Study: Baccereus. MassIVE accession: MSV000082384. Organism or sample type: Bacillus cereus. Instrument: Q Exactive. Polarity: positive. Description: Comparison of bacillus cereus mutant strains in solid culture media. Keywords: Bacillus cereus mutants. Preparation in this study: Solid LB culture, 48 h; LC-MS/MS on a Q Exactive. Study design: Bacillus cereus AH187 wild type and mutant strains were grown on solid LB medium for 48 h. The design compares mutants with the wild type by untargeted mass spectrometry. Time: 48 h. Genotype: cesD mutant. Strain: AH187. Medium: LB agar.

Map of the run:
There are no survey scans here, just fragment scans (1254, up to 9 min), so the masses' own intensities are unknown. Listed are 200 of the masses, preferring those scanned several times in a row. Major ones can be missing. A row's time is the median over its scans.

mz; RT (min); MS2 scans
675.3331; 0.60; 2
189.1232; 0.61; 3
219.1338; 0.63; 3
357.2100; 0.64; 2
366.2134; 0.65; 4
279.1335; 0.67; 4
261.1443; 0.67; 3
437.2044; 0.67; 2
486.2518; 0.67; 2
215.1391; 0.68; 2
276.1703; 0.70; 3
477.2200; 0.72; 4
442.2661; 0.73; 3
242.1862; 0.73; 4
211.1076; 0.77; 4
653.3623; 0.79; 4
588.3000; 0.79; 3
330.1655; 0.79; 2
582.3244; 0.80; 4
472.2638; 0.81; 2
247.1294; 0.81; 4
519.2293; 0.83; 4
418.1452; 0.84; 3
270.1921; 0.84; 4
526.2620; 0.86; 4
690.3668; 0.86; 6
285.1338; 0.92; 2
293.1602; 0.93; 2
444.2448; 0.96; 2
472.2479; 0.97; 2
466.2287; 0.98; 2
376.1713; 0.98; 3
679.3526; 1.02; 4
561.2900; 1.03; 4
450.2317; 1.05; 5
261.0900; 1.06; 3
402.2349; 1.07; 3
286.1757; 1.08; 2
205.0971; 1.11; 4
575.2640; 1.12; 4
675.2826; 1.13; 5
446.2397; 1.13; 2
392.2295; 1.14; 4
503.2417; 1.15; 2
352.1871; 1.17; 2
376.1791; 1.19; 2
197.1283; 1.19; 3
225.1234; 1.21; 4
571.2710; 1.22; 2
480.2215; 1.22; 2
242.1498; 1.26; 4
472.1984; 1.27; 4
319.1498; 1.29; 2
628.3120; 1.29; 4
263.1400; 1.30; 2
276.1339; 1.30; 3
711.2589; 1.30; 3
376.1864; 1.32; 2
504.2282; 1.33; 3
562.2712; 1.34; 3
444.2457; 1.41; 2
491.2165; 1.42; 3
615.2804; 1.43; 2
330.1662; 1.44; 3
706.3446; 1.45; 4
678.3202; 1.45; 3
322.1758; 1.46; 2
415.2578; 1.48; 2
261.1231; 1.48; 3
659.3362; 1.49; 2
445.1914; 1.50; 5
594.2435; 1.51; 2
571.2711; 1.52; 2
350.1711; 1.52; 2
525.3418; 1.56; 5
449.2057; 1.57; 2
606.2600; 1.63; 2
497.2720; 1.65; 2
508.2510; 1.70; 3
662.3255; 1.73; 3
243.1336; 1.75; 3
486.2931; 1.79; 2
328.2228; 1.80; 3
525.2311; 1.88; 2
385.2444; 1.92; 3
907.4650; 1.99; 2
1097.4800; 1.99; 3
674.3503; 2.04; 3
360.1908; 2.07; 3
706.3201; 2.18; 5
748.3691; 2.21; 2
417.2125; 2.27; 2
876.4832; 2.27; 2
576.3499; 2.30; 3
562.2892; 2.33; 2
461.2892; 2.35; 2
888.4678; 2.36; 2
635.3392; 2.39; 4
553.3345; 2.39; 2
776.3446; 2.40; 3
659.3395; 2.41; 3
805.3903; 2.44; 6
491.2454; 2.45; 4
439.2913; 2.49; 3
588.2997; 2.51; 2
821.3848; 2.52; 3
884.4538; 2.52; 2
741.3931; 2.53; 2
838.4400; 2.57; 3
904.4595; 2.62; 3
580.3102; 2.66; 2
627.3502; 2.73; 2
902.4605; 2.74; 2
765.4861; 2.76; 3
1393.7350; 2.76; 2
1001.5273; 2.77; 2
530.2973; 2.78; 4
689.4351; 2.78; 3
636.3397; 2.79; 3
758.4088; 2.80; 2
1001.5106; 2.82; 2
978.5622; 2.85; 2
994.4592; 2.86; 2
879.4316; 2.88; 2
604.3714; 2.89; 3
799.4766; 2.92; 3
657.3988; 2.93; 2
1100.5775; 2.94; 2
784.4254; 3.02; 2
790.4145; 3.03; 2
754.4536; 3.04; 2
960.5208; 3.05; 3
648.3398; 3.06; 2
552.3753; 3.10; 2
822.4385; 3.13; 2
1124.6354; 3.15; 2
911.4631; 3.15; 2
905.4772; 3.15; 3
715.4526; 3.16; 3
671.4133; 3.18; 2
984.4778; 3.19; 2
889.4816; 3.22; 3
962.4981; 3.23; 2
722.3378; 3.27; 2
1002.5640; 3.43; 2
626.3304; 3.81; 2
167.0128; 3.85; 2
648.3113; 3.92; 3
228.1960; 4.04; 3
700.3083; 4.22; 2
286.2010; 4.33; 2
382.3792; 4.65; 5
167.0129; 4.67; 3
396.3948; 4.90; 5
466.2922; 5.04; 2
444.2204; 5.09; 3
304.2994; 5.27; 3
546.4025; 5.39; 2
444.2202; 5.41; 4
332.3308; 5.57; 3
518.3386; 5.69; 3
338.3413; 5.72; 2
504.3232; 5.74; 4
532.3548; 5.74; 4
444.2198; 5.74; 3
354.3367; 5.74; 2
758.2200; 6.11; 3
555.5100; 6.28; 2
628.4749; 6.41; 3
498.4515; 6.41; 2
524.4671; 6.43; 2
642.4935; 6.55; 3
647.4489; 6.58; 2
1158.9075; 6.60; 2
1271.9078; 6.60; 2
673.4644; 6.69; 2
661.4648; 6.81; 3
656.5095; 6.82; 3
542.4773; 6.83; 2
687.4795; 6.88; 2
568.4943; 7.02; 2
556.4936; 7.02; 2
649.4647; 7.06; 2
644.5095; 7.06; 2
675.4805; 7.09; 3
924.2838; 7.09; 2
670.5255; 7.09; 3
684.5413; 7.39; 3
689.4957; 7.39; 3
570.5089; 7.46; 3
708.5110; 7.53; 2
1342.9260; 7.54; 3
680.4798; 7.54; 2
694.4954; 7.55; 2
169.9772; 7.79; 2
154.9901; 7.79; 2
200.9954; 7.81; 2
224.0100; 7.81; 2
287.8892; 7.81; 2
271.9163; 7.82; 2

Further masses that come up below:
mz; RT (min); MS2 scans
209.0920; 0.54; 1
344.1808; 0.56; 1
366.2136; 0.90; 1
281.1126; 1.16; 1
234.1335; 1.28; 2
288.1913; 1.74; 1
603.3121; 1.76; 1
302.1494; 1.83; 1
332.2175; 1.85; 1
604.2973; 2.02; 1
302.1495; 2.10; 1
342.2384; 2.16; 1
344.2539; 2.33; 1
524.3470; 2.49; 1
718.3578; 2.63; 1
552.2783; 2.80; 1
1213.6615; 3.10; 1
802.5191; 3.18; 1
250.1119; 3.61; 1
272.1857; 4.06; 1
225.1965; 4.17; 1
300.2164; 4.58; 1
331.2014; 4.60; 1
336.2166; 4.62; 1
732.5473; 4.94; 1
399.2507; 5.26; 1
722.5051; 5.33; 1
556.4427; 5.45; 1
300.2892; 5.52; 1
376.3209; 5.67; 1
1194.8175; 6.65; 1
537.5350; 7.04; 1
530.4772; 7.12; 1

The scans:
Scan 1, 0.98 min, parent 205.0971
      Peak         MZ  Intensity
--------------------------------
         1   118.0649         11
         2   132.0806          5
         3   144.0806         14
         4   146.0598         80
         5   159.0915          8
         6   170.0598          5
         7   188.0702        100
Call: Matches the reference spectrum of Tryptophan. Formula C11H12N2O2, ion [M+H]+, structure [nH]1cc(CC(N)C(=O)O)c2ccccc12. Ambiguous: O=C(O)CNCc1c[nH]c2ccccc12 fits too. Compound class: Indoles and derivatives.
Peak formulas, by exact mass: 118.0649 = C8H8N+; 132.0806 = C9H10N+; 144.0806 = C10H10N+; 146.0598 = C9H8NO+; 159.0915 = C10H11N2+; 170.0598 = C11H8NO+; 188.0702 = C11H10NO2+

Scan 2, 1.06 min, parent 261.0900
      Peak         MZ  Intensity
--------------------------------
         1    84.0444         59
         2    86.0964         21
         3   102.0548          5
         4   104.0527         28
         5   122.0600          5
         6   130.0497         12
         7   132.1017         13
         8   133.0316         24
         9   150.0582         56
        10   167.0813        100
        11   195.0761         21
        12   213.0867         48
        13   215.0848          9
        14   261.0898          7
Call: Level 2: PyroGlu-Met | C10H16N2O4S | [M+H]+ | CSCCC(NC(=O)C1CCC(=O)N1)C(=O)O. Belongs to Organic acids and derivatives / Carboxylic acids and derivatives.
Peak formulas, by exact mass: 84.0444 = C4H6NO+ (piece *C1CCC(=O)N1); 86.0964 = C5H12N+; 102.0548 = C4H8NO2+; 104.0527 = C4H10NS+; 122.0600 = C7H8NO+; 130.0497 = C5H8NO3+; 132.1017 = C6H14NO2+; 133.0316 = C5H9O2S+ (piece *C(CCSC)C(=O)O); 150.0582 = C5H12NO2S+ (piece *NC(CCSC)C(=O)O); 167.0813 = C8H11N2O2+; 195.0761 = C9H11N2O3+; 213.0867 = C9H13N2O4+; 215.0848 = C9H15N2O2S+; 261.0898 = precursor

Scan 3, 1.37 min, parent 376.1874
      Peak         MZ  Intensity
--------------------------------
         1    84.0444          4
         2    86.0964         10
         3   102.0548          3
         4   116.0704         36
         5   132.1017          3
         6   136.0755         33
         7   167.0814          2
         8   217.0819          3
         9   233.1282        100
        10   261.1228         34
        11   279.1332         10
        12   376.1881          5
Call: [M+H]+ of C19H25N3O5; probably Pro-Tyr-Pro, O=C(NC(Cc1ccc(O)cc1)C(=O)N1CCCC1C(=O)O)C1CCCN1 or a near isomer.
Peak formulas, by exact mass: 86.0964 = C5H12N+; 116.0704 = C5H10NO2+; 136.0755 = C8H10NO+; 233.1282 = C13H17N2O2+; 261.1228 = C14H17N2O3+; 279.1332 = C14H19N2O4+; 376.1881 = precursor

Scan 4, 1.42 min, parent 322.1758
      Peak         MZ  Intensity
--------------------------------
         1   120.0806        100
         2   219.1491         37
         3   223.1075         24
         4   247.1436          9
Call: [M+H]+ of C16H23N3O4; probably Val-Phe-Gly, CC(C)C(N)C(=O)NC(Cc1ccccc1)C(=O)NCC(=O)O or a near isomer. Class: Polypeptides.
Peak formulas, by exact mass: 120.0806 = C8H10N+; 219.1491 = C13H19N2O+; 223.1075 = C11H15N2O3+; 247.1436 = C14H19N2O2+

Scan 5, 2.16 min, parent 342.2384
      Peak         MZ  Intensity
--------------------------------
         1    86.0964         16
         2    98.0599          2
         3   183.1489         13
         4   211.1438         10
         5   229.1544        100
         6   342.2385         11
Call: C17H31N3O4, seen as [M+H]+. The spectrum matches diprotin A, C(C)C(C)C(NC(=O)C1CCCN1C(=O)C(N)C(C)CC)C(=O)O (MSI level 2). Isomers are not excluded. (Carboxylic acids and derivatives).
Peak formulas, by exact mass: 86.0964 = C5H12N+; 98.0599 = C5H8NO+; 183.1489 = C10H19N2O+; 211.1438 = C11H19N2O2+; 229.1544 = C11H21N2O3+; 342.2385 = precursor

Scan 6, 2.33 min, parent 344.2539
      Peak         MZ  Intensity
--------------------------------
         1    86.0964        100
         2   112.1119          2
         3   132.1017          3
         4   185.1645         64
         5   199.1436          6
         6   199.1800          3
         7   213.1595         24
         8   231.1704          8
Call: Tentatively Val-Leu-Ile, CCC(C)C(NC(=O)C(CC(C)C)NC(=O)C(N)C(C)C)C(=O)O or a related isomer (C17H33N3O4, [M+H]+). Class: Polypeptides.
Peak formulas, by exact mass: 86.0964 = C5H12N+; 185.1645 = C10H21N2O+; 199.1436 = C10H19N2O2+; 213.1595 = C11H21N2O2+; 231.1704 = C11H23N2O3+

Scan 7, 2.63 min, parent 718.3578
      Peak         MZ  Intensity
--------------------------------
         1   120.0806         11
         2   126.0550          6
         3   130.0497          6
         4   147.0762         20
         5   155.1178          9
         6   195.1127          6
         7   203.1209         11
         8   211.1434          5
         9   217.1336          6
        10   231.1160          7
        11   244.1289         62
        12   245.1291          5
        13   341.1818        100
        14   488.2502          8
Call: Tentatively CSCCC(NC(=O)C(N)C(C)C)C(=O)NC(Cc1ccccc1)C(=O)N1CCCC1C(=O)N1CCCC1C(=O)NC(CCC(N)=O)C(=O)O or a related isomer (C34H51N7O8S, [M+H]+). Class: Polypeptides.
Peak formulas, by exact mass: 120.0806 = C8H10N+; 126.0550 = C6H8NO2+; 130.0497 = C5H8NO3+; 147.0762 = C5H11N2O3+; 155.1178 = C8H15N2O+; 195.1127 = C10H15N2O2+; 203.1209 = C9H19N2OS+; 211.1434 = C11H19N2O2+; 217.1336 = C13H17N2O+; 244.1289 = C10H18N3O4+; 245.1291 = C14H17N2O2+; 341.1818 = C15H25N4O5+

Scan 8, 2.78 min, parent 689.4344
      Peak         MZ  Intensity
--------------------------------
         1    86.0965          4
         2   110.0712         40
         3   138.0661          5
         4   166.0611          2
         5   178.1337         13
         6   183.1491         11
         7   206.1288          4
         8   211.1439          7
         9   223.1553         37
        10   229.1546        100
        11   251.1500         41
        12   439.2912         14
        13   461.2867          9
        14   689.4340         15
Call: Tentatively CC(C)CC(NC(=O)C1CCCN1C(=O)C(CC(C)C)NC(=O)C1CCCN1C(=O)C(CC(C)C)NC(=O)C(N)Cc1cnc[nH]1)C(=O)O or a related isomer (C34H56N8O7, [M+H]+).
Ranked candidates for C34H56N8O7 [M+H]+: CC(C)CC(NC(=O)C1CCCN1C(=O)C(CC(C)C)NC(=O)C1CCCN1C(=O)C(CC(C)C)NC(=O)C(N)Cc1cnc[nH]1)C(=O)O, p=0.31; CC(C)CC(N)C(=O)NC(Cc1cnc[nH]1)C(=O)NC(CC(C)C)C(=O)N1CCCC1C(=O)NC(CC(C)C)C(=O)N1CCCC1C(=O)O, p=0.04; something else, p=0.65
Peak formulas, by exact mass: 110.0712 = C5H8N3+; 138.0661 = C6H8N3O+; 178.1337 = C10H16N3+; 183.1491 = C10H19N2O+; 211.1439 = C11H19N2O2+; 223.1553 = C11H19N4O+; 229.1546 = C11H21N2O3+; 251.1500 = C12H19N4O2+; 461.2867 = C23H37N6O4+; 689.4340 = precursor

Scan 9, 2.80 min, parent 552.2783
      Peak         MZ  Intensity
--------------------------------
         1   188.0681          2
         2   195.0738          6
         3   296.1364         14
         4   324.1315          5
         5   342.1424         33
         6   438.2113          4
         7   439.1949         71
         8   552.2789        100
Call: Tentatively CC(C)CC(NC(=O)C1CCCN1C(=O)C(Cc1ccccc1)NC(=O)C1CCCN1C(=O)CN)C(=O)O or a related isomer (C27H39N5O6, [M+Na]+). Class: Polypeptides.
Peak formulas, by exact mass: 195.0738 = C7H12N2NaO3+; 324.1315 = C16H19N3NaO3+; 342.1424 = C16H21N3NaO4+; 439.1949 = C21H28N4NaO5+; 552.2789 = precursor

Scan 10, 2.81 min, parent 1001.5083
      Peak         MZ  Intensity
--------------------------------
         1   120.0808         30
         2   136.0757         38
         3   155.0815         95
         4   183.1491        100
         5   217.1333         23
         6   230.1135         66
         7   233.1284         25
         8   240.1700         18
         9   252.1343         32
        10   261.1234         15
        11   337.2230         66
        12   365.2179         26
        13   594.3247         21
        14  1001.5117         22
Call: Tentatively CCC(C)C(NC(=O)C1CCCN1C(=O)CNC(=O)C1CCCN1C(=O)C(Cc1ccccc1)NC(=O)C1CCCN1C(=O)C(N)Cc1ccc(O)cc1)C(=O)N1CCCC1C(=O)NC(CC(N)=O)C(=O)O or a related isomer (C50H68N10O12, [M+H]+).
Ranked candidates for C50H68N10O12 [M+H]+: CCC(C)C(NC(=O)C1CCCN1C(=O)CNC(=O)C1CCCN1C(=O)C(Cc1ccccc1)NC(=O)C1CCCN1C(=O)C(N)Cc1ccc(O)cc1)C(=O)N1CCCC1C(=O)NC(CC(N)=O)C(=O)O, p=0.39; something else, p=0.61
Peak formulas, by exact mass: 120.0808 = C8H10N+; 136.0757 = C8H10NO+; 155.0815 = C7H11N2O2+; 183.1491 = C10H19N2O+; 217.1333 = C13H17N2O+; 230.1135 = C9H16N3O4+; 233.1284 = C13H17N2O2+; 240.1700 = C12H22N3O2+; 252.1343 = C12H18N3O3+; 261.1234 = C14H17N2O3+; 1001.5117 = precursor

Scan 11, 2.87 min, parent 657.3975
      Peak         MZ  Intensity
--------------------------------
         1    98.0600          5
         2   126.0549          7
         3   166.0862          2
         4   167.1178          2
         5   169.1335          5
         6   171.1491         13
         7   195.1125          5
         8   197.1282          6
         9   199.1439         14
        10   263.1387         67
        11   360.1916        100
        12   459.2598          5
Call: [M+H]+ of C34H52N6O7; probably CC(C)C(N)C(=O)NC(C(=O)NC(C(=O)N1CCCC1C(=O)N1CCCC1C(=O)NC(Cc1ccccc1)C(=O)O)C(C)C)C(C)C or a near isomer. Class: Polypeptides.
Peak formulas, by exact mass: 98.0600 = C5H8NO+; 126.0549 = C6H8NO2+; 169.1335 = C9H17N2O+; 171.1491 = C9H19N2O+; 195.1125 = C10H15N2O2+; 197.1282 = C10H17N2O2+; 199.1439 = C10H19N2O2+; 263.1387 = C14H19N2O3+; 360.1916 = C19H26N3O4+; 459.2598 = C24H35N4O5+

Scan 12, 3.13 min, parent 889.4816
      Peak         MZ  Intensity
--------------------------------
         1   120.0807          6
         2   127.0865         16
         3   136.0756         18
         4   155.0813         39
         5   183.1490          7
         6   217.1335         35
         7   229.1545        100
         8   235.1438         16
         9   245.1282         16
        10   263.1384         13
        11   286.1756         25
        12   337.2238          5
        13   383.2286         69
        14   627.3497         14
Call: Tentatively CCC(C)C(NC(=O)C1CCCN1C(=O)CNC(=O)C1CCCN1C(=O)C(Cc1ccccc1)NC(=O)C1CCCN1C(=O)C(Cc1ccc(O)cc1)NC(=O)C(N)C(C)C)C(=O)O or a related isomer (C46H64N8O10, [M+H]+). Class: Carboxylic acids and derivatives.
Ranked candidates for C46H64N8O10 [M+H]+: CCC(C)C(NC(=O)C1CCCN1C(=O)CNC(=O)C1CCCN1C(=O)C(Cc1ccccc1)NC(=O)C1CCCN1C(=O)C(Cc1ccc(O)cc1)NC(=O)C(N)C(C)C)C(=O)O, p=0.37; CCC(C)C(NC(=O)C1CCCN1C(=O)CNC(=O)C1CCCN1C(=O)C(Cc1ccccc1)NC(=O)C1CCCN1C(=O)C(NC(=O)C(N)Cc1ccc(O)cc1)C(C)C)C(=O)O (in silico), p=0.03; something else, p=0.60
Peak formulas, by exact mass: 120.0807 = C8H10N+; 127.0865 = C6H11N2O+; 136.0756 = C8H10NO+; 155.0813 = C7H11N2O2+; 183.1490 = C10H19N2O+; 217.1335 = C13H17N2O+; 229.1545 = C11H21N2O3+; 235.1438 = C13H19N2O2+; 245.1282 = C14H17N2O2+; 263.1384 = C14H19N2O3+; 286.1756 = C13H24N3O4+; 337.2238 = C17H29N4O3+

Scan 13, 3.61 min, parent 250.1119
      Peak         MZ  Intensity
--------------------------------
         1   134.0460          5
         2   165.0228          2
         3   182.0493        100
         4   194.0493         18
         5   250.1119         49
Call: [M+H]+ of C11H15N5S; best candidate, uncertain: N-(3-methylbut-2-enyl)-2-methylsulfanyl-7H-purin-6-amine, CSc1nc(NCC=C(C)C)c2[nH]cnc2n1.
Ranked candidates for C11H15N5S [M+H]+: N-(3-methylbut-2-enyl)-2-methylsulfanyl-7H-purin-6-amine, CSc1nc(NCC=C(C)C)c2[nH]cnc2n1, p=0.61; something else, p=0.39
Peak formulas, by exact mass: 134.0460 = C5H4N5+; 182.0493 = C6H8N5S+; 194.0493 = C7H8N5S+; 250.1119 = precursor

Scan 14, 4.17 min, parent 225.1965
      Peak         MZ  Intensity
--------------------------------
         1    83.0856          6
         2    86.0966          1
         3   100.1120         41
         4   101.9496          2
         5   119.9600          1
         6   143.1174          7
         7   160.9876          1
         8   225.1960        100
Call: C13H24N2O, seen as [M+H]+; assigned to Dicyclohexylurea, O=C(NC1CCCCC1)NC1CCCCC1. Class: Organic carbonic acids and derivatives.
Ranked candidates for C13H24N2O [M+H]+: Dicyclohexylurea, O=C(NC1CCCCC1)NC1CCCCC1, p=0.98; something else, p=0.02
Peak formulas, by exact mass: 83.0856 = C6H11+ (piece *C1CCCCC1); 100.1120 = C6H14N+ (piece *NC1CCCCC1); 143.1174 = C7H15N2O+ (piece *NC(=O)NC1CCCCC1); 225.1960 = precursor

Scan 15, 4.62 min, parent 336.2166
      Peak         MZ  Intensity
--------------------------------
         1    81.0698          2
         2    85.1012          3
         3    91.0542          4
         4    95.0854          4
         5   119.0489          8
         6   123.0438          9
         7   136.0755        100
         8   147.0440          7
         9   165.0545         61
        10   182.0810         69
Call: C10:0 N-Acyl Tyrosine, C19H29NO4, [M+H]+, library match (level 2). SMILES CCCCCCCCCC(=O)NC(Cc1ccc(O)cc1)C(=O)O Stereochemistry is not determined. Compound class: Organic acids and derivatives > Carboxylic acids and derivatives.
Peak formulas, by exact mass: 81.0698 = C6H9+; 85.1012 = C6H13+ (piece *CCCCCC); 91.0542 = C7H7+ benzyl/tropylium; 95.0854 = C7H11+; 119.0489 = C8H7O+; 123.0438 = C7H7O2+; 136.0755 = C8H10NO+ tyrosine immonium; 147.0440 = C9H7O2+; 165.0545 = C9H9O3+ (piece *C(Cc1ccc(O)cc1)C(=O)O); 182.0810 = C9H12NO3+ (piece *NC(Cc1ccc(O)cc1)C(=O)O)

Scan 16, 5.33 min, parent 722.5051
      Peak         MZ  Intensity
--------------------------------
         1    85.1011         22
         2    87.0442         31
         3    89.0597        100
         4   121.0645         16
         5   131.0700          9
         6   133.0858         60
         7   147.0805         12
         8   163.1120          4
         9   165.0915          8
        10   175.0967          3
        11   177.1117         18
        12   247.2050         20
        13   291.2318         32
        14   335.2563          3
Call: Tentatively CCCCCCCCCc1ccc(OCCOCCOCCOCCOCCOCCOCCOCCOCCOCCOCCO)cc1 or a related isomer (C37H68O12, [M+NH4]+). Class: Phenol ethers.
Ranked candidates for C37H68O12 [M+NH4]+: CCCCCCCCCc1ccc(OCCOCCOCCOCCOCCOCCOCCOCCOCCOCCOCCO)cc1, p=0.37; CCCCCCC(C)(C)c1ccc(OCCOCCOCCOCCOCCOCCOCCOCCOCCOCCOCCO)cc1, p=0.11; CCC(C)CCC(CC)c1ccc(OCCOCCOCCOCCOCCOCCOCCOCCOCCOCCOCCO)cc1, p=0.06; something else, p=0.46
Peak formulas, by exact mass: 85.1011 = C6H13+; 87.0442 = C4H7O2+; 89.0597 = C4H9O2+; 121.0645 = C8H9O+; 131.0700 = C6H11O3+; 133.0858 = C6H13O3+; 147.0805 = C10H11O+; 165.0915 = C10H13O2+; 177.1117 = C8H17O4+; 247.2050 = C17H27O+; 291.2318 = C19H31O2+

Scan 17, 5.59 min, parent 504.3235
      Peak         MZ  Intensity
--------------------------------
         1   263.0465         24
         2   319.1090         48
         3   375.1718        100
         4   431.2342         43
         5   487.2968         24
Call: [M+NH4]+ of C29H43O4P; best candidate, uncertain: CC(C)(C)c1cc2c(c(C(C)(C)C)c1)OP(=O)(O)Oc1c(cc(C(C)(C)C)cc1C(C)(C)C)C2.
Ranked candidates for C29H43O4P [M+NH4]+: CC(C)(C)c1cc2c(c(C(C)(C)C)c1)OP(=O)(O)Oc1c(cc(C(C)(C)C)cc1C(C)(C)C)C2, p=0.63; something else, p=0.37
Peak formulas, by exact mass: 263.0465 = C13H12O4P+; 319.1090 = C17H20O4P+; 375.1718 = C21H28O4P+; 431.2342 = C25H36O4P+; 487.2968 = C29H44O4P+

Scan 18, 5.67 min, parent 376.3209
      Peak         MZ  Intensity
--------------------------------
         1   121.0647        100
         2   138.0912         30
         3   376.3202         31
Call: [M+H]+ of C24H41NO2; probably N-[2-(4-hydroxyphenyl)ethyl]hexadecanamide, CCCCCCCCCCCCCCCC(=O)NCCc1ccc(O)cc1 or a near isomer. Class: Phenols.
Ranked candidates for C24H41NO2 [M+H]+: N-[2-(4-hydroxyphenyl)ethyl]hexadecanamide, CCCCCCCCCCCCCCCC(=O)NCCc1ccc(O)cc1, p=0.49; something else, p=0.51
Peak formulas, by exact mass: 121.0647 = C8H9O+; 138.0912 = C8H12NO+; 376.3202 = precursor

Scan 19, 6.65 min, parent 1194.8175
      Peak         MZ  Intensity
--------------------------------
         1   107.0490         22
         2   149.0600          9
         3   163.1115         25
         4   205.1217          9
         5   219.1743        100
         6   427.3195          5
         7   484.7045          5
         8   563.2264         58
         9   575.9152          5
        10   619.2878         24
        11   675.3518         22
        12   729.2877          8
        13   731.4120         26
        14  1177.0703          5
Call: [M+NH4]+ of C73H108O12, probably Antioxidant 1010, CC(C)(C)c1cc(CCC(=O)OCC(COC(=O)CCc2cc(C(C)(C)C)c(O)c(C(C)(C)C)c2)(COC(=O)CCc2cc(C(C)(C)C)c(O)c(C(C)(C)C)c2)COC(=O)CCc2cc(C(C)(C)C)c(O)c(C(C)(C)C)c2)cc(C(C)(C)C)c1O.
Ranked candidates for C73H108O12 [M+NH4]+: Antioxidant 1010, CC(C)(C)c1cc(CCC(=O)OCC(COC(=O)CCc2cc(C(C)(C)C)c(O)c(C(C)(C)C)c2)(COC(=O)CCc2cc(C(C)(C)C)c(O)c(C(C)(C)C)c2)COC(=O)CCc2cc(C(C)(C)C)c(O)c(C(C)(C)C)c2)cc(C(C)(C)C)c1O, p=0.83; something else, p=0.17
Peak formulas, by exact mass: 107.0490 = C7H7O+ hydroxybenzyl; 149.0600 = C9H9O2+; 163.1115 = C11H15O+; 205.1217 = C13H17O2+; 219.1743 = C15H23O+ (piece *Cc1cc(C(C)(C)C)c(O)c(C(C)(C)C)c1); 427.3195 = C28H43O3+; 675.3518 = C40H51O9+; 729.2877 = C41H45O12+; 731.4120 = C44H59O9+

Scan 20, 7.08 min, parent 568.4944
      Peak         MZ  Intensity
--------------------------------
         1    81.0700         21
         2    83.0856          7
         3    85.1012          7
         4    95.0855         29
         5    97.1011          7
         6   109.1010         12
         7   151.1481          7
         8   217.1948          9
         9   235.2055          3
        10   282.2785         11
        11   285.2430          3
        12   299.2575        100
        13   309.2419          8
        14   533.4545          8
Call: Level 3: DG 15:0_16:2 | C34H62O5 | [M+NH4]+.
Peak formulas, by exact mass: 81.0700 = C6H9+; 83.0856 = C6H11+; 85.1012 = C6H13+; 95.0855 = C7H11+; 97.1011 = C7H13+; 109.1010 = C8H13+; 151.1481 = C11H19+; 217.1948 = C16H25+; 282.2785 = C18H36NO+; 299.2575 = C18H35O3+; 309.2419 = C19H33O3+; 533.4545 = C34H61O4+

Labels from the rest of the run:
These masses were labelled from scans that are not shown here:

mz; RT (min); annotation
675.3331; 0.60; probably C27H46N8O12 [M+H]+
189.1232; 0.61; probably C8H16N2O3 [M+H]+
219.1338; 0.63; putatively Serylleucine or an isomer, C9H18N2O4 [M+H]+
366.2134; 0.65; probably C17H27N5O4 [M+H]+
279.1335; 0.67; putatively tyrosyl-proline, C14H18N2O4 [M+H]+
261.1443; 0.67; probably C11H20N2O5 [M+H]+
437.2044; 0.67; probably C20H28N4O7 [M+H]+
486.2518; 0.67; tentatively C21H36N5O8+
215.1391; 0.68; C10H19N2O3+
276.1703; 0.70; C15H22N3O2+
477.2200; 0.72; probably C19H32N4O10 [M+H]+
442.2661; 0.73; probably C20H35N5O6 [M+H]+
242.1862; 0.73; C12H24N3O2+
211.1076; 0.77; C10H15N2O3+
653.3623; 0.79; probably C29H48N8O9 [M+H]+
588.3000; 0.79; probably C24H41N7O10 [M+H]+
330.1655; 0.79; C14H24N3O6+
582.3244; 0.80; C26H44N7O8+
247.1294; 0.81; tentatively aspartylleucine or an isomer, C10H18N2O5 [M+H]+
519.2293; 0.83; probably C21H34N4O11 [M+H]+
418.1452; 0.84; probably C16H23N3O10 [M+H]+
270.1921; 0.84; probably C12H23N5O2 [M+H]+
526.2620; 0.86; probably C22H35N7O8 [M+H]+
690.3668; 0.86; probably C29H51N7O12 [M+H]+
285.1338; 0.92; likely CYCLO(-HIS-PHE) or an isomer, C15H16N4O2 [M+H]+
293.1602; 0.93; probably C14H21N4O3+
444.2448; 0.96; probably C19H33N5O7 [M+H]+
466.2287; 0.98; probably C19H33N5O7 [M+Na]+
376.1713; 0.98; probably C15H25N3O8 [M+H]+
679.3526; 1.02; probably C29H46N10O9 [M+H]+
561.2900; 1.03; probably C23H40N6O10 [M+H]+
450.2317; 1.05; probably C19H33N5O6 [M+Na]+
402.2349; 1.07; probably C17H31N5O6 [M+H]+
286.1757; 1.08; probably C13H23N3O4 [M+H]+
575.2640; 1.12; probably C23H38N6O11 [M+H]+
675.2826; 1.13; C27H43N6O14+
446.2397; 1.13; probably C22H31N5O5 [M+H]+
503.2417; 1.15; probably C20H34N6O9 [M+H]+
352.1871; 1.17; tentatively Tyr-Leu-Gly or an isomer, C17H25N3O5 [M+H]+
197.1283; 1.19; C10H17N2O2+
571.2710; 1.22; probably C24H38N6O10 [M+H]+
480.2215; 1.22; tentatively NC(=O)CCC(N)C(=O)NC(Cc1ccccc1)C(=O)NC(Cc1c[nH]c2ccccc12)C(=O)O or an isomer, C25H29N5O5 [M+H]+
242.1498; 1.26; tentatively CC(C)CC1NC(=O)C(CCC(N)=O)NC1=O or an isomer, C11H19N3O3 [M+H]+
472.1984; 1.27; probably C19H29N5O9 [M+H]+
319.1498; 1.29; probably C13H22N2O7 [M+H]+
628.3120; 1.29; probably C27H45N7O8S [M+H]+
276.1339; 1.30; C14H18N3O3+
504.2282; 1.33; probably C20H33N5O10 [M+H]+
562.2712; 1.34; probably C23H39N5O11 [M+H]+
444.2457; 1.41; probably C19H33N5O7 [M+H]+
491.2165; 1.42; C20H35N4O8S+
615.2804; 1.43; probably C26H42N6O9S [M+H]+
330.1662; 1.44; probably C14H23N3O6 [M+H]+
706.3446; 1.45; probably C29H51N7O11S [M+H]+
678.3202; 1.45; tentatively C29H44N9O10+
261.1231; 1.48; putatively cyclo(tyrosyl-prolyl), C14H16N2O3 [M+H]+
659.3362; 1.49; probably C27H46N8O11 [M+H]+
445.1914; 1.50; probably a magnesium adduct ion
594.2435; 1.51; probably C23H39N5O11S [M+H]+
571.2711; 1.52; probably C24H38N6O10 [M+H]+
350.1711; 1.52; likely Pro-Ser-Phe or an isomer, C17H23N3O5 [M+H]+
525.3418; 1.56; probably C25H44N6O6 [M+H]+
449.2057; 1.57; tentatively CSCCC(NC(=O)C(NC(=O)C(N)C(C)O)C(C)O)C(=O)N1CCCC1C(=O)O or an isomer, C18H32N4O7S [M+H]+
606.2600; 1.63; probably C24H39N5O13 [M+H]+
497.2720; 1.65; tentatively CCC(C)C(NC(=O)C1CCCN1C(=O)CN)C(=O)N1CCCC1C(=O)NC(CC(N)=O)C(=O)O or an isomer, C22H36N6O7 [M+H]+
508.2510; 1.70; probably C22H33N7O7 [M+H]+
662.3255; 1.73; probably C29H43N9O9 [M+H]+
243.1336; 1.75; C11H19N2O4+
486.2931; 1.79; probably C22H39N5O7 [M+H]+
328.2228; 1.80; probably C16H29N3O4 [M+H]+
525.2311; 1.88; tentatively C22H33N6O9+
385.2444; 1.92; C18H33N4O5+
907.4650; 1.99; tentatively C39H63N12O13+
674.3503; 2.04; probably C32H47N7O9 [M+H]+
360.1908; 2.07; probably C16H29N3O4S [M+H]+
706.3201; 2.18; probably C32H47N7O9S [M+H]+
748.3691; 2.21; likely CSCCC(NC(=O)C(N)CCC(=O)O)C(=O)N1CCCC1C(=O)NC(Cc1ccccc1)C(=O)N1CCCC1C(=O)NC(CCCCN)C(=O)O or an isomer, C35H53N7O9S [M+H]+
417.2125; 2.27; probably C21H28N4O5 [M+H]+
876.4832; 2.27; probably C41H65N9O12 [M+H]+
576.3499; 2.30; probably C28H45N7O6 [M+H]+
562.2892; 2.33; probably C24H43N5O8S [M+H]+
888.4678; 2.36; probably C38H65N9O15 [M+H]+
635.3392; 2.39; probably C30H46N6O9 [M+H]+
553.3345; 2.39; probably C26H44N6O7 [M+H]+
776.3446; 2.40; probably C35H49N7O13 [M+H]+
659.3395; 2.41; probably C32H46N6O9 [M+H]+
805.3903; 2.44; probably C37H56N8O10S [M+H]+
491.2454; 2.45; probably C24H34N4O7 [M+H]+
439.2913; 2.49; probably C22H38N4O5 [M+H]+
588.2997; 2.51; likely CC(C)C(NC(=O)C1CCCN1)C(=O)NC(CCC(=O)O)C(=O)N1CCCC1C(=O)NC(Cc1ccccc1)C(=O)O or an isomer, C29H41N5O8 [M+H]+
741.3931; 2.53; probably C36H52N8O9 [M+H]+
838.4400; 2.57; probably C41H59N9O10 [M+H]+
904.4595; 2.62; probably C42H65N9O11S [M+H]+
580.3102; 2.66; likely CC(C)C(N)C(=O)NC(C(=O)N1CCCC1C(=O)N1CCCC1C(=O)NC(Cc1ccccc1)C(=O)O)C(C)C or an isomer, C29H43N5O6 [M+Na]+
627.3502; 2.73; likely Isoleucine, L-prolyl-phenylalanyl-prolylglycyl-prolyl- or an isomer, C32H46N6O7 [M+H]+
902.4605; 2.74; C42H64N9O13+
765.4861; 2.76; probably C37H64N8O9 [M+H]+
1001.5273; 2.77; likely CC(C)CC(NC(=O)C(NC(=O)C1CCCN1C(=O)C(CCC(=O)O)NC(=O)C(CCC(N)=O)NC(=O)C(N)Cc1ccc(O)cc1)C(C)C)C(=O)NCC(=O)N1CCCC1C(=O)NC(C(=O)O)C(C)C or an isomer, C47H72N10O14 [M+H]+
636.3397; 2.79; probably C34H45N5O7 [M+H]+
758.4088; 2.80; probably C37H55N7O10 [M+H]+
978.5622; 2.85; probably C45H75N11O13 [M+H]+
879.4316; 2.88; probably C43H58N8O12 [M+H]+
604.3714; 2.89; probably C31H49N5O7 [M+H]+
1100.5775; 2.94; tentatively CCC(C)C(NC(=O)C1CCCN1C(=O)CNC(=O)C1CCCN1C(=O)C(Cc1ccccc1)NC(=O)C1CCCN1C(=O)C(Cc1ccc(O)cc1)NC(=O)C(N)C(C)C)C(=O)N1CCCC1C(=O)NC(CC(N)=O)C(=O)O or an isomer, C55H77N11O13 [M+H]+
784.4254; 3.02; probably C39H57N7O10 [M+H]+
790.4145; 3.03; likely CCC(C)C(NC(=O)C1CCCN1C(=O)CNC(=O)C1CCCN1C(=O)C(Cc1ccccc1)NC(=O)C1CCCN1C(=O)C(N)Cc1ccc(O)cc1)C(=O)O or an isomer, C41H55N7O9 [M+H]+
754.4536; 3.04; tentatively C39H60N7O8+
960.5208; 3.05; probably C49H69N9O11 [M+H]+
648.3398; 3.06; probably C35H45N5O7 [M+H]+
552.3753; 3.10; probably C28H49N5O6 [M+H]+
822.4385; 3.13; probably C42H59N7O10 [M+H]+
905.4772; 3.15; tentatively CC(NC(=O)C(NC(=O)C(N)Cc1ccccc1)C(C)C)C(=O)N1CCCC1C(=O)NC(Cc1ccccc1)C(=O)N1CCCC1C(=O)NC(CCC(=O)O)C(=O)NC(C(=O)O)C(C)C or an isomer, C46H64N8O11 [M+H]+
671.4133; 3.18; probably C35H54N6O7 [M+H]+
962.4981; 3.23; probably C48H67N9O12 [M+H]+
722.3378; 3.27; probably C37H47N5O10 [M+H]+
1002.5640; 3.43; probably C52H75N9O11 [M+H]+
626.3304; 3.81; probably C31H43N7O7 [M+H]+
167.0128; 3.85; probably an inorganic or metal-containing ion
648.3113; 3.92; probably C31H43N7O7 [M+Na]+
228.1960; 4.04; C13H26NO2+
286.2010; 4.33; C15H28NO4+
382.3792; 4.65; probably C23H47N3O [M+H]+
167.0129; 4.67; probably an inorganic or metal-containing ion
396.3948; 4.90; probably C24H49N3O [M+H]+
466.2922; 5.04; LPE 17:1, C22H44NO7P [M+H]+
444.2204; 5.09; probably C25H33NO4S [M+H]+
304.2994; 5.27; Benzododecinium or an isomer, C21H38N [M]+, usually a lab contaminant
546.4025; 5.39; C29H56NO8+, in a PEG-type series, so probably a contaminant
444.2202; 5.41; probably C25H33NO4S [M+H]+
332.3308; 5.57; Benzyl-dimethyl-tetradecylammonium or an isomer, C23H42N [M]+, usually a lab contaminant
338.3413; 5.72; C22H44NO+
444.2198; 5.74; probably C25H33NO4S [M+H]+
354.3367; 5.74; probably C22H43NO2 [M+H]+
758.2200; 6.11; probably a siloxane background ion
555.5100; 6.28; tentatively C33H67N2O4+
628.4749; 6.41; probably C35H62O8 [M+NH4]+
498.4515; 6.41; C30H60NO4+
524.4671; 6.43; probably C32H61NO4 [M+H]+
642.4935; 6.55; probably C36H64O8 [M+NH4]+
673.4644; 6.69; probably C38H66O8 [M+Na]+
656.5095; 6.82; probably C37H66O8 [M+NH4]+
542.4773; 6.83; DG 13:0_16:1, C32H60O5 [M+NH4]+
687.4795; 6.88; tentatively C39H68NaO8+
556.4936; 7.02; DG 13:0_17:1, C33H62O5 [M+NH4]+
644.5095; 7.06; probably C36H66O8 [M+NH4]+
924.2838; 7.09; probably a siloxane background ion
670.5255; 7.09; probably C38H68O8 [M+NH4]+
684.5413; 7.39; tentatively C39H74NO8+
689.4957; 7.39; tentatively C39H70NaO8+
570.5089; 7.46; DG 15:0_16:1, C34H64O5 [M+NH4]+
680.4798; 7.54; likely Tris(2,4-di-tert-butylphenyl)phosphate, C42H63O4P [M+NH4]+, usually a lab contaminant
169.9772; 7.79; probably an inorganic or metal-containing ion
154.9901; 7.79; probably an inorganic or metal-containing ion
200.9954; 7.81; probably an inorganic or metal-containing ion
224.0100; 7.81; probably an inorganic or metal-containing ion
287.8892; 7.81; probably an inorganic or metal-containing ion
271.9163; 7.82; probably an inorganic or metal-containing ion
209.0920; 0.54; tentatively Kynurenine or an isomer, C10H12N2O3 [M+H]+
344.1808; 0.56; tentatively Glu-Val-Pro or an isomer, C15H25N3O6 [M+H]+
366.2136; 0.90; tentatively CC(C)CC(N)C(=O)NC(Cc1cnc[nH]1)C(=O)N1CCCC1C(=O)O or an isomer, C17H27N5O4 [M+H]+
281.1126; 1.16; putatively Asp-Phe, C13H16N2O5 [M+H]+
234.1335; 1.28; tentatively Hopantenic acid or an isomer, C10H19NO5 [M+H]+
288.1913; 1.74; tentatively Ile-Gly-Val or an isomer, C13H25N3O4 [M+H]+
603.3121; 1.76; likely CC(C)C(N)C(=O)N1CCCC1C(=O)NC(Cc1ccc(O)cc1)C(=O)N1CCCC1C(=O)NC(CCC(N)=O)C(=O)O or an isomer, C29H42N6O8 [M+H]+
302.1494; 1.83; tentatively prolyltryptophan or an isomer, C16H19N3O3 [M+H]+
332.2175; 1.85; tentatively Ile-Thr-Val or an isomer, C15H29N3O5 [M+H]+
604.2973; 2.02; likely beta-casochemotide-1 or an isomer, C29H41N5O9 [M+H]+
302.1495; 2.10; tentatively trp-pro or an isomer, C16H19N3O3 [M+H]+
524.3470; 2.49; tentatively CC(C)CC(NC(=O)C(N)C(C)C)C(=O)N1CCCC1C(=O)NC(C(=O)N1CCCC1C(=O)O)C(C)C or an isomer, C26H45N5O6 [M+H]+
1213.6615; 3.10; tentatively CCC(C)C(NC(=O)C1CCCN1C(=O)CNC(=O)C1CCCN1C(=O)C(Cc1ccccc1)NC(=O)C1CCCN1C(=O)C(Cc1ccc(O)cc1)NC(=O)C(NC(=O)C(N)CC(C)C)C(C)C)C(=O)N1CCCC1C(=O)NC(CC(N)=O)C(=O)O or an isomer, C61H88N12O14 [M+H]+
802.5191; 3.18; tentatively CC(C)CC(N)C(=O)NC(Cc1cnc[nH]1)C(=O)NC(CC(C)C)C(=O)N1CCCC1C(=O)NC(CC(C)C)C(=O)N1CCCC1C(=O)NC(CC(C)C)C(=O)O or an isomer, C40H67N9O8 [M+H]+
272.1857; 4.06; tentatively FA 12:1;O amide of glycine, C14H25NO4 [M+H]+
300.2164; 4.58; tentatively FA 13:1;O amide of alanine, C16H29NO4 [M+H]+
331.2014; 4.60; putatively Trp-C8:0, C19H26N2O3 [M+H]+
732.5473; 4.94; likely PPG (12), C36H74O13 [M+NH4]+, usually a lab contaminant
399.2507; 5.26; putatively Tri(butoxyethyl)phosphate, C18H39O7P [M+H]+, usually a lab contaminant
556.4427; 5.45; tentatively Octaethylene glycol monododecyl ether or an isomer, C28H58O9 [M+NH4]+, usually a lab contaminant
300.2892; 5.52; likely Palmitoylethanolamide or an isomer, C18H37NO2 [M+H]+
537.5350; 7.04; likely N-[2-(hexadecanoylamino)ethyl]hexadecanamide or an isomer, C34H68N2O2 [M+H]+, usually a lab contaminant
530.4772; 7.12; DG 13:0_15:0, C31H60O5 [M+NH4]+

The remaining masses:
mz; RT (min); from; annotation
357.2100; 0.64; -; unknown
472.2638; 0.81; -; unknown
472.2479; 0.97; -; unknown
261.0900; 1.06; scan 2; putatively PyroGlu-Met, C10H16N2O4S [M+H]+
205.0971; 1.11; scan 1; putatively Tryptophan or an isomer, C11H12N2O2 [M+H]+
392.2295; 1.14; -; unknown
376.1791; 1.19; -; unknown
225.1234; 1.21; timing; probably [M+H-NH3]+ of the molecule that gives 242.1498 (tentatively CC(C)CC1NC(=O)C(CCC(N)=O)NC1=O or an isomer)
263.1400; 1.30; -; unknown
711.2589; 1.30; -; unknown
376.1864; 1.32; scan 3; likely Pro-Tyr-Pro or an isomer, C19H25N3O5 [M+H]+
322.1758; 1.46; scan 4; likely Val-Phe-Gly or an isomer, C16H23N3O4 [M+H]+
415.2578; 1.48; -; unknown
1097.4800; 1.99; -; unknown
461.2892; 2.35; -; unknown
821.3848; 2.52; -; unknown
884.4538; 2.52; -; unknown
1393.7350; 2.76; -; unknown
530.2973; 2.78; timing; probably [M+H]+ of the molecule that gives 552.2783 (C27H39N5O6)
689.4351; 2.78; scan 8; tentatively CC(C)CC(NC(=O)C1CCCN1C(=O)C(CC(C)C)NC(=O)C1CCCN1C(=O)C(CC(C)C)NC(=O)C(N)Cc1cnc[nH]1)C(=O)O or an isomer, C34H56N8O7 [M+H]+
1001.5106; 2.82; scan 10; tentatively CCC(C)C(NC(=O)C1CCCN1C(=O)CNC(=O)C1CCCN1C(=O)C(Cc1ccccc1)NC(=O)C1CCCN1C(=O)C(N)Cc1ccc(O)cc1)C(=O)N1CCCC1C(=O)NC(CC(N)=O)C(=O)O or an isomer, C50H68N10O12 [M+H]+
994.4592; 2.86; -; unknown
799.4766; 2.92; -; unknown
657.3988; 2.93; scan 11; likely CC(C)C(N)C(=O)NC(C(=O)NC(C(=O)N1CCCC1C(=O)N1CCCC1C(=O)NC(Cc1ccccc1)C(=O)O)C(C)C)C(C)C or an isomer, C34H52N6O7 [M+H]+
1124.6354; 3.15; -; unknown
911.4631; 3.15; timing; probably [M+Na]+ of the molecule that gives 889.4816 (C46H64N8O10)
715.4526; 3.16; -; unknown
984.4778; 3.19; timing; probably [M+Na]+ of the molecule that gives 962.4981 (C48H67N9O12)
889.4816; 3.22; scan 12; tentatively CCC(C)C(NC(=O)C1CCCN1C(=O)CNC(=O)C1CCCN1C(=O)C(Cc1ccccc1)NC(=O)C1CCCN1C(=O)C(Cc1ccc(O)cc1)NC(=O)C(N)C(C)C)C(=O)O or an isomer, C46H64N8O10 [M+H]+
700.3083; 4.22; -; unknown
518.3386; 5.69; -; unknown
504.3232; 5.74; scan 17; tentatively CC(C)(C)c1cc2c(c(C(C)(C)C)c1)OP(=O)(O)Oc1c(cc(C(C)(C)C)cc1C(C)(C)C)C2, C29H43O4P [M+NH4]+, usually a lab contaminant
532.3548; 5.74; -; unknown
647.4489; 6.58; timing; probably [M+Na]+ of the molecule that gives 642.4935 (C36H64O8)
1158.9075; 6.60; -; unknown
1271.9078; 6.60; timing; probably [2M+Na]+ of the molecule that gives 642.4935 (C36H64O8)
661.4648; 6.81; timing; probably [M+Na]+ of the molecule that gives 656.5095 (C37H66O8)
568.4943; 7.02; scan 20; DG 15:0_16:2, C34H62O5 [M+NH4]+
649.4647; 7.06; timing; probably [M+Na]+ of the molecule that gives 644.5095 (C36H66O8)
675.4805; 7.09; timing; probably [M+Na]+ of the molecule that gives 670.5255 (C38H68O8)
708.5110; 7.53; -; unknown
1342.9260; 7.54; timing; probably [2M+NH4]+ of the molecule that gives 680.4798 (likely Tris(2,4-di-tert-butylphenyl)phosphate), usually a lab contaminant
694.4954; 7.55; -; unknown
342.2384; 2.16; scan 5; putatively diprotin A or an isomer, C17H31N3O4 [M+H]+
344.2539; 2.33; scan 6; tentatively Val-Leu-Ile or an isomer, C17H33N3O4 [M+H]+
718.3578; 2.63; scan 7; tentatively CSCCC(NC(=O)C(N)C(C)C)C(=O)NC(Cc1ccccc1)C(=O)N1CCCC1C(=O)N1CCCC1C(=O)NC(CCC(N)=O)C(=O)O or an isomer, C34H51N7O8S [M+H]+
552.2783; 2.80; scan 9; tentatively CC(C)CC(NC(=O)C1CCCN1C(=O)C(Cc1ccccc1)NC(=O)C1CCCN1C(=O)CN)C(=O)O or an isomer, C27H39N5O6 [M+Na]+
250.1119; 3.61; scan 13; tentatively N-(3-methylbut-2-enyl)-2-methylsulfanyl-7H-purin-6-amine, C11H15N5S [M+H]+
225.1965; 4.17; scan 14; Dicyclohexylurea, C13H24N2O [M+H]+, usually a lab contaminant
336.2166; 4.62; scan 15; putatively C10:0 N-Acyl Tyrosine, C19H29NO4 [M+H]+
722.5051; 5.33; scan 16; tentatively CCCCCCCCCc1ccc(OCCOCCOCCOCCOCCOCCOCCOCCOCCOCCOCCO)cc1 or an isomer, C37H68O12 [M+NH4]+, usually a lab contaminant
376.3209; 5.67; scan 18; likely N-[2-(4-hydroxyphenyl)ethyl]hexadecanamide or an isomer, C24H41NO2 [M+H]+
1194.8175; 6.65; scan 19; likely Antioxidant 1010, C73H108O12 [M+NH4]+, usually a lab contaminant

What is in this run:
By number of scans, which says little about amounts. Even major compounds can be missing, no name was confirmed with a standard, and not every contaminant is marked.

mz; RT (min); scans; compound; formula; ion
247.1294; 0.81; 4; tentatively aspartylleucine or an isomer; C10H18N2O5; [M+H]+
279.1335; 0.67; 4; putatively tyrosyl-proline; C14H18N2O4; [M+H]+
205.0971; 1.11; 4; putatively Tryptophan or an isomer; C11H12N2O2; [M+H]+
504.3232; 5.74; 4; tentatively CC(C)(C)c1cc2c(c(C(C)(C)C)c1)OP(=O)(O)Oc1c(cc(C(C)(C)C)cc1C(C)(C)C)C2, usually a lab contaminant; C29H43O4P; [M+NH4]+
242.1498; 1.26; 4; tentatively CC(C)CC1NC(=O)C(CCC(N)=O)NC1=O or an isomer; C11H19N3O3; [M+H]+
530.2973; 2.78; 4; tentatively CC(C)CC(NC(=O)C1CCCN1C(=O)C(Cc1ccccc1)NC(=O)C1CCCN1C(=O)CN)C(=O)O or an isomer; C27H39N5O6; probably [M+H]+
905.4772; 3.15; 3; tentatively CC(NC(=O)C(NC(=O)C(N)Cc1ccccc1)C(C)C)C(=O)N1CCCC1C(=O)NC(Cc1ccccc1)C(=O)N1CCCC1C(=O)NC(CCC(=O)O)C(=O)NC(C(=O)O)C(C)C or an isomer; C46H64N8O11; [M+H]+
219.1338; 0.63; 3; putatively Serylleucine or an isomer; C9H18N2O4; [M+H]+
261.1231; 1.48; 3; putatively cyclo(tyrosyl-prolyl); C14H16N2O3; [M+H]+
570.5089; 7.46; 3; DG 15:0_16:1; C34H64O5; [M+NH4]+
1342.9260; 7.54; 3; likely Tris(2,4-di-tert-butylphenyl)phosphate, usually a lab contaminant; C42H63O4P; probably [2M+NH4]+
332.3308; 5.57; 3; Benzyl-dimethyl-tetradecylammonium or an isomer, usually a lab contaminant; C23H42N; [M]+
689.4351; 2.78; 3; tentatively CC(C)CC(NC(=O)C1CCCN1C(=O)C(CC(C)C)NC(=O)C1CCCN1C(=O)C(CC(C)C)NC(=O)C(N)Cc1cnc[nH]1)C(=O)O or an isomer; C34H56N8O7; [M+H]+
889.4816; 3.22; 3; tentatively CCC(C)C(NC(=O)C1CCCN1C(=O)CNC(=O)C1CCCN1C(=O)C(Cc1ccccc1)NC(=O)C1CCCN1C(=O)C(Cc1ccc(O)cc1)NC(=O)C(N)C(C)C)C(=O)O or an isomer; C46H64N8O10; [M+H]+
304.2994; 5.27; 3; Benzododecinium or an isomer, usually a lab contaminant; C21H38N; [M]+
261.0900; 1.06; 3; putatively PyroGlu-Met; C10H16N2O4S; [M+H]+
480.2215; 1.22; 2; tentatively NC(=O)CCC(N)C(=O)NC(Cc1ccccc1)C(=O)NC(Cc1c[nH]c2ccccc12)C(=O)O or an isomer; C25H29N5O5; [M+H]+
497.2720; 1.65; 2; tentatively CCC(C)C(NC(=O)C1CCCN1C(=O)CN)C(=O)N1CCCC1C(=O)NC(CC(N)=O)C(=O)O or an isomer; C22H36N6O7; [M+H]+
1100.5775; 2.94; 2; tentatively CCC(C)C(NC(=O)C1CCCN1C(=O)CNC(=O)C1CCCN1C(=O)C(Cc1ccccc1)NC(=O)C1CCCN1C(=O)C(Cc1ccc(O)cc1)NC(=O)C(N)C(C)C)C(=O)N1CCCC1C(=O)NC(CC(N)=O)C(=O)O or an isomer; C55H77N11O13; [M+H]+
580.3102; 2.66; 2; likely CC(C)C(N)C(=O)NC(C(=O)N1CCCC1C(=O)N1CCCC1C(=O)NC(Cc1ccccc1)C(=O)O)C(C)C or an isomer; C29H43N5O6; [M+Na]+
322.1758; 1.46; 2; likely Val-Phe-Gly or an isomer; C16H23N3O4; [M+H]+
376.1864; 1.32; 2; likely Pro-Tyr-Pro or an isomer; C19H25N3O5; [M+H]+
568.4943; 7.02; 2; DG 15:0_16:2; C34H62O5; [M+NH4]+
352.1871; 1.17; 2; tentatively Tyr-Leu-Gly or an isomer; C17H25N3O5; [M+H]+
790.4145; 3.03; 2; likely CCC(C)C(NC(=O)C1CCCN1C(=O)CNC(=O)C1CCCN1C(=O)C(Cc1ccccc1)NC(=O)C1CCCN1C(=O)C(N)Cc1ccc(O)cc1)C(=O)O or an isomer; C41H55N7O9; [M+H]+
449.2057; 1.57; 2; tentatively CSCCC(NC(=O)C(NC(=O)C(N)C(C)O)C(C)O)C(=O)N1CCCC1C(=O)O or an isomer; C18H32N4O7S; [M+H]+
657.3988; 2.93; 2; likely CC(C)C(N)C(=O)NC(C(=O)NC(C(=O)N1CCCC1C(=O)N1CCCC1C(=O)NC(Cc1ccccc1)C(=O)O)C(C)C)C(C)C or an isomer; C34H52N6O7; [M+H]+
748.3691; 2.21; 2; likely CSCCC(NC(=O)C(N)CCC(=O)O)C(=O)N1CCCC1C(=O)NC(Cc1ccccc1)C(=O)N1CCCC1C(=O)NC(CCCCN)C(=O)O or an isomer; C35H53N7O9S; [M+H]+
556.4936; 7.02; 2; DG 13:0_17:1; C33H62O5; [M+NH4]+
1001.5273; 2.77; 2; likely CC(C)CC(NC(=O)C(NC(=O)C1CCCN1C(=O)C(CCC(=O)O)NC(=O)C(CCC(N)=O)NC(=O)C(N)Cc1ccc(O)cc1)C(C)C)C(=O)NCC(=O)N1CCCC1C(=O)NC(C(=O)O)C(C)C or an isomer; C47H72N10O14; [M+H]+
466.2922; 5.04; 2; LPE 17:1; C22H44NO7P; [M+H]+
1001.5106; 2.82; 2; tentatively CCC(C)C(NC(=O)C1CCCN1C(=O)CNC(=O)C1CCCN1C(=O)C(Cc1ccccc1)NC(=O)C1CCCN1C(=O)C(N)Cc1ccc(O)cc1)C(=O)N1CCCC1C(=O)NC(CC(N)=O)C(=O)O or an isomer; C50H68N10O12; [M+H]+
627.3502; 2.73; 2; likely Isoleucine, L-prolyl-phenylalanyl-prolylglycyl-prolyl- or an isomer; C32H46N6O7; [M+H]+
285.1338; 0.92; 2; likely CYCLO(-HIS-PHE) or an isomer; C15H16N4O2; [M+H]+
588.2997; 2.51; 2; likely CC(C)C(NC(=O)C1CCCN1)C(=O)NC(CCC(=O)O)C(=O)N1CCCC1C(=O)NC(Cc1ccccc1)C(=O)O or an isomer; C29H41N5O8; [M+H]+
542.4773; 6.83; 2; DG 13:0_16:1; C32H60O5; [M+NH4]+
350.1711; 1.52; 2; likely Pro-Ser-Phe or an isomer; C17H23N3O5; [M+H]+
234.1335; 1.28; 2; tentatively Hopantenic acid or an isomer; C10H19NO5; [M+H]+
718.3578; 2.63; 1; tentatively CSCCC(NC(=O)C(N)C(C)C)C(=O)NC(Cc1ccccc1)C(=O)N1CCCC1C(=O)N1CCCC1C(=O)NC(CCC(N)=O)C(=O)O or an isomer; C34H51N7O8S; [M+H]+
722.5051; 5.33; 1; tentatively CCCCCCCCCc1ccc(OCCOCCOCCOCCOCCOCCOCCOCCOCCOCCOCCO)cc1 or an isomer, usually a lab contaminant; C37H68O12; [M+NH4]+
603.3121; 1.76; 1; likely CC(C)C(N)C(=O)N1CCCC1C(=O)NC(Cc1ccc(O)cc1)C(=O)N1CCCC1C(=O)NC(CCC(N)=O)C(=O)O or an isomer; C29H42N6O8; [M+H]+
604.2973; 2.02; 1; likely beta-casochemotide-1 or an isomer; C29H41N5O9; [M+H]+
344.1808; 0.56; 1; tentatively Glu-Val-Pro or an isomer; C15H25N3O6; [M+H]+
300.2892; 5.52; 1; likely Palmitoylethanolamide or an isomer; C18H37NO2; [M+H]+
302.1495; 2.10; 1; tentatively trp-pro or an isomer; C16H19N3O3; [M+H]+
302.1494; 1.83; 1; tentatively prolyltryptophan or an isomer; C16H19N3O3; [M+H]+
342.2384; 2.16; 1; putatively diprotin A or an isomer; C17H31N3O4; [M+H]+
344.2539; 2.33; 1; tentatively Val-Leu-Ile or an isomer; C17H33N3O4; [M+H]+
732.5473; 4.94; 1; likely PPG (12), usually a lab contaminant; C36H74O13; [M+NH4]+
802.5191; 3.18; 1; tentatively CC(C)CC(N)C(=O)NC(Cc1cnc[nH]1)C(=O)NC(CC(C)C)C(=O)N1CCCC1C(=O)NC(CC(C)C)C(=O)N1CCCC1C(=O)NC(CC(C)C)C(=O)O or an isomer; C40H67N9O8; [M+H]+
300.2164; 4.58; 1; tentatively FA 13:1;O amide of alanine; C16H29NO4; [M+H]+
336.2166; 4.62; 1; putatively C10:0 N-Acyl Tyrosine; C19H29NO4; [M+H]+
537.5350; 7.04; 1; likely N-[2-(hexadecanoylamino)ethyl]hexadecanamide or an isomer, usually a lab contaminant; C34H68N2O2; [M+H]+
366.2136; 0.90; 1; tentatively CC(C)CC(N)C(=O)NC(Cc1cnc[nH]1)C(=O)N1CCCC1C(=O)O or an isomer; C17H27N5O4; [M+H]+
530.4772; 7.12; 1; DG 13:0_15:0; C31H60O5; [M+NH4]+
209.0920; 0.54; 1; tentatively Kynurenine or an isomer; C10H12N2O3; [M+H]+
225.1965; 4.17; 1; Dicyclohexylurea, usually a lab contaminant; C13H24N2O; [M+H]+
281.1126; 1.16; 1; putatively Asp-Phe; C13H16N2O5; [M+H]+
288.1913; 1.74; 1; tentatively Ile-Gly-Val or an isomer; C13H25N3O4; [M+H]+
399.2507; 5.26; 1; putatively Tri(butoxyethyl)phosphate, usually a lab contaminant; C18H39O7P; [M+H]+
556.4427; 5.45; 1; tentatively Octaethylene glycol monododecyl ether or an isomer, usually a lab contaminant; C28H58O9; [M+NH4]+
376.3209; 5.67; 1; likely N-[2-(4-hydroxyphenyl)ethyl]hexadecanamide or an isomer; C24H41NO2; [M+H]+
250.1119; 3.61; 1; tentatively N-(3-methylbut-2-enyl)-2-methylsulfanyl-7H-purin-6-amine; C11H15N5S; [M+H]+
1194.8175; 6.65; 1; likely Antioxidant 1010, usually a lab contaminant; C73H108O12; [M+NH4]+
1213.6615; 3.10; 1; tentatively CCC(C)C(NC(=O)C1CCCN1C(=O)CNC(=O)C1CCCN1C(=O)C(Cc1ccccc1)NC(=O)C1CCCN1C(=O)C(Cc1ccc(O)cc1)NC(=O)C(NC(=O)C(N)CC(C)C)C(C)C)C(=O)N1CCCC1C(=O)NC(CC(N)=O)C(=O)O or an isomer; C61H88N12O14; [M+H]+
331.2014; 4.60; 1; putatively Trp-C8:0; C19H26N2O3; [M+H]+
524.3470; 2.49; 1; tentatively CC(C)CC(NC(=O)C(N)C(C)C)C(=O)N1CCCC1C(=O)NC(C(=O)N1CCCC1C(=O)O)C(C)C or an isomer; C26H45N5O6; [M+H]+
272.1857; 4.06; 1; tentatively FA 12:1;O amide of glycine; C14H25NO4; [M+H]+
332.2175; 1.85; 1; tentatively Ile-Thr-Val or an isomer; C15H29N3O5; [M+H]+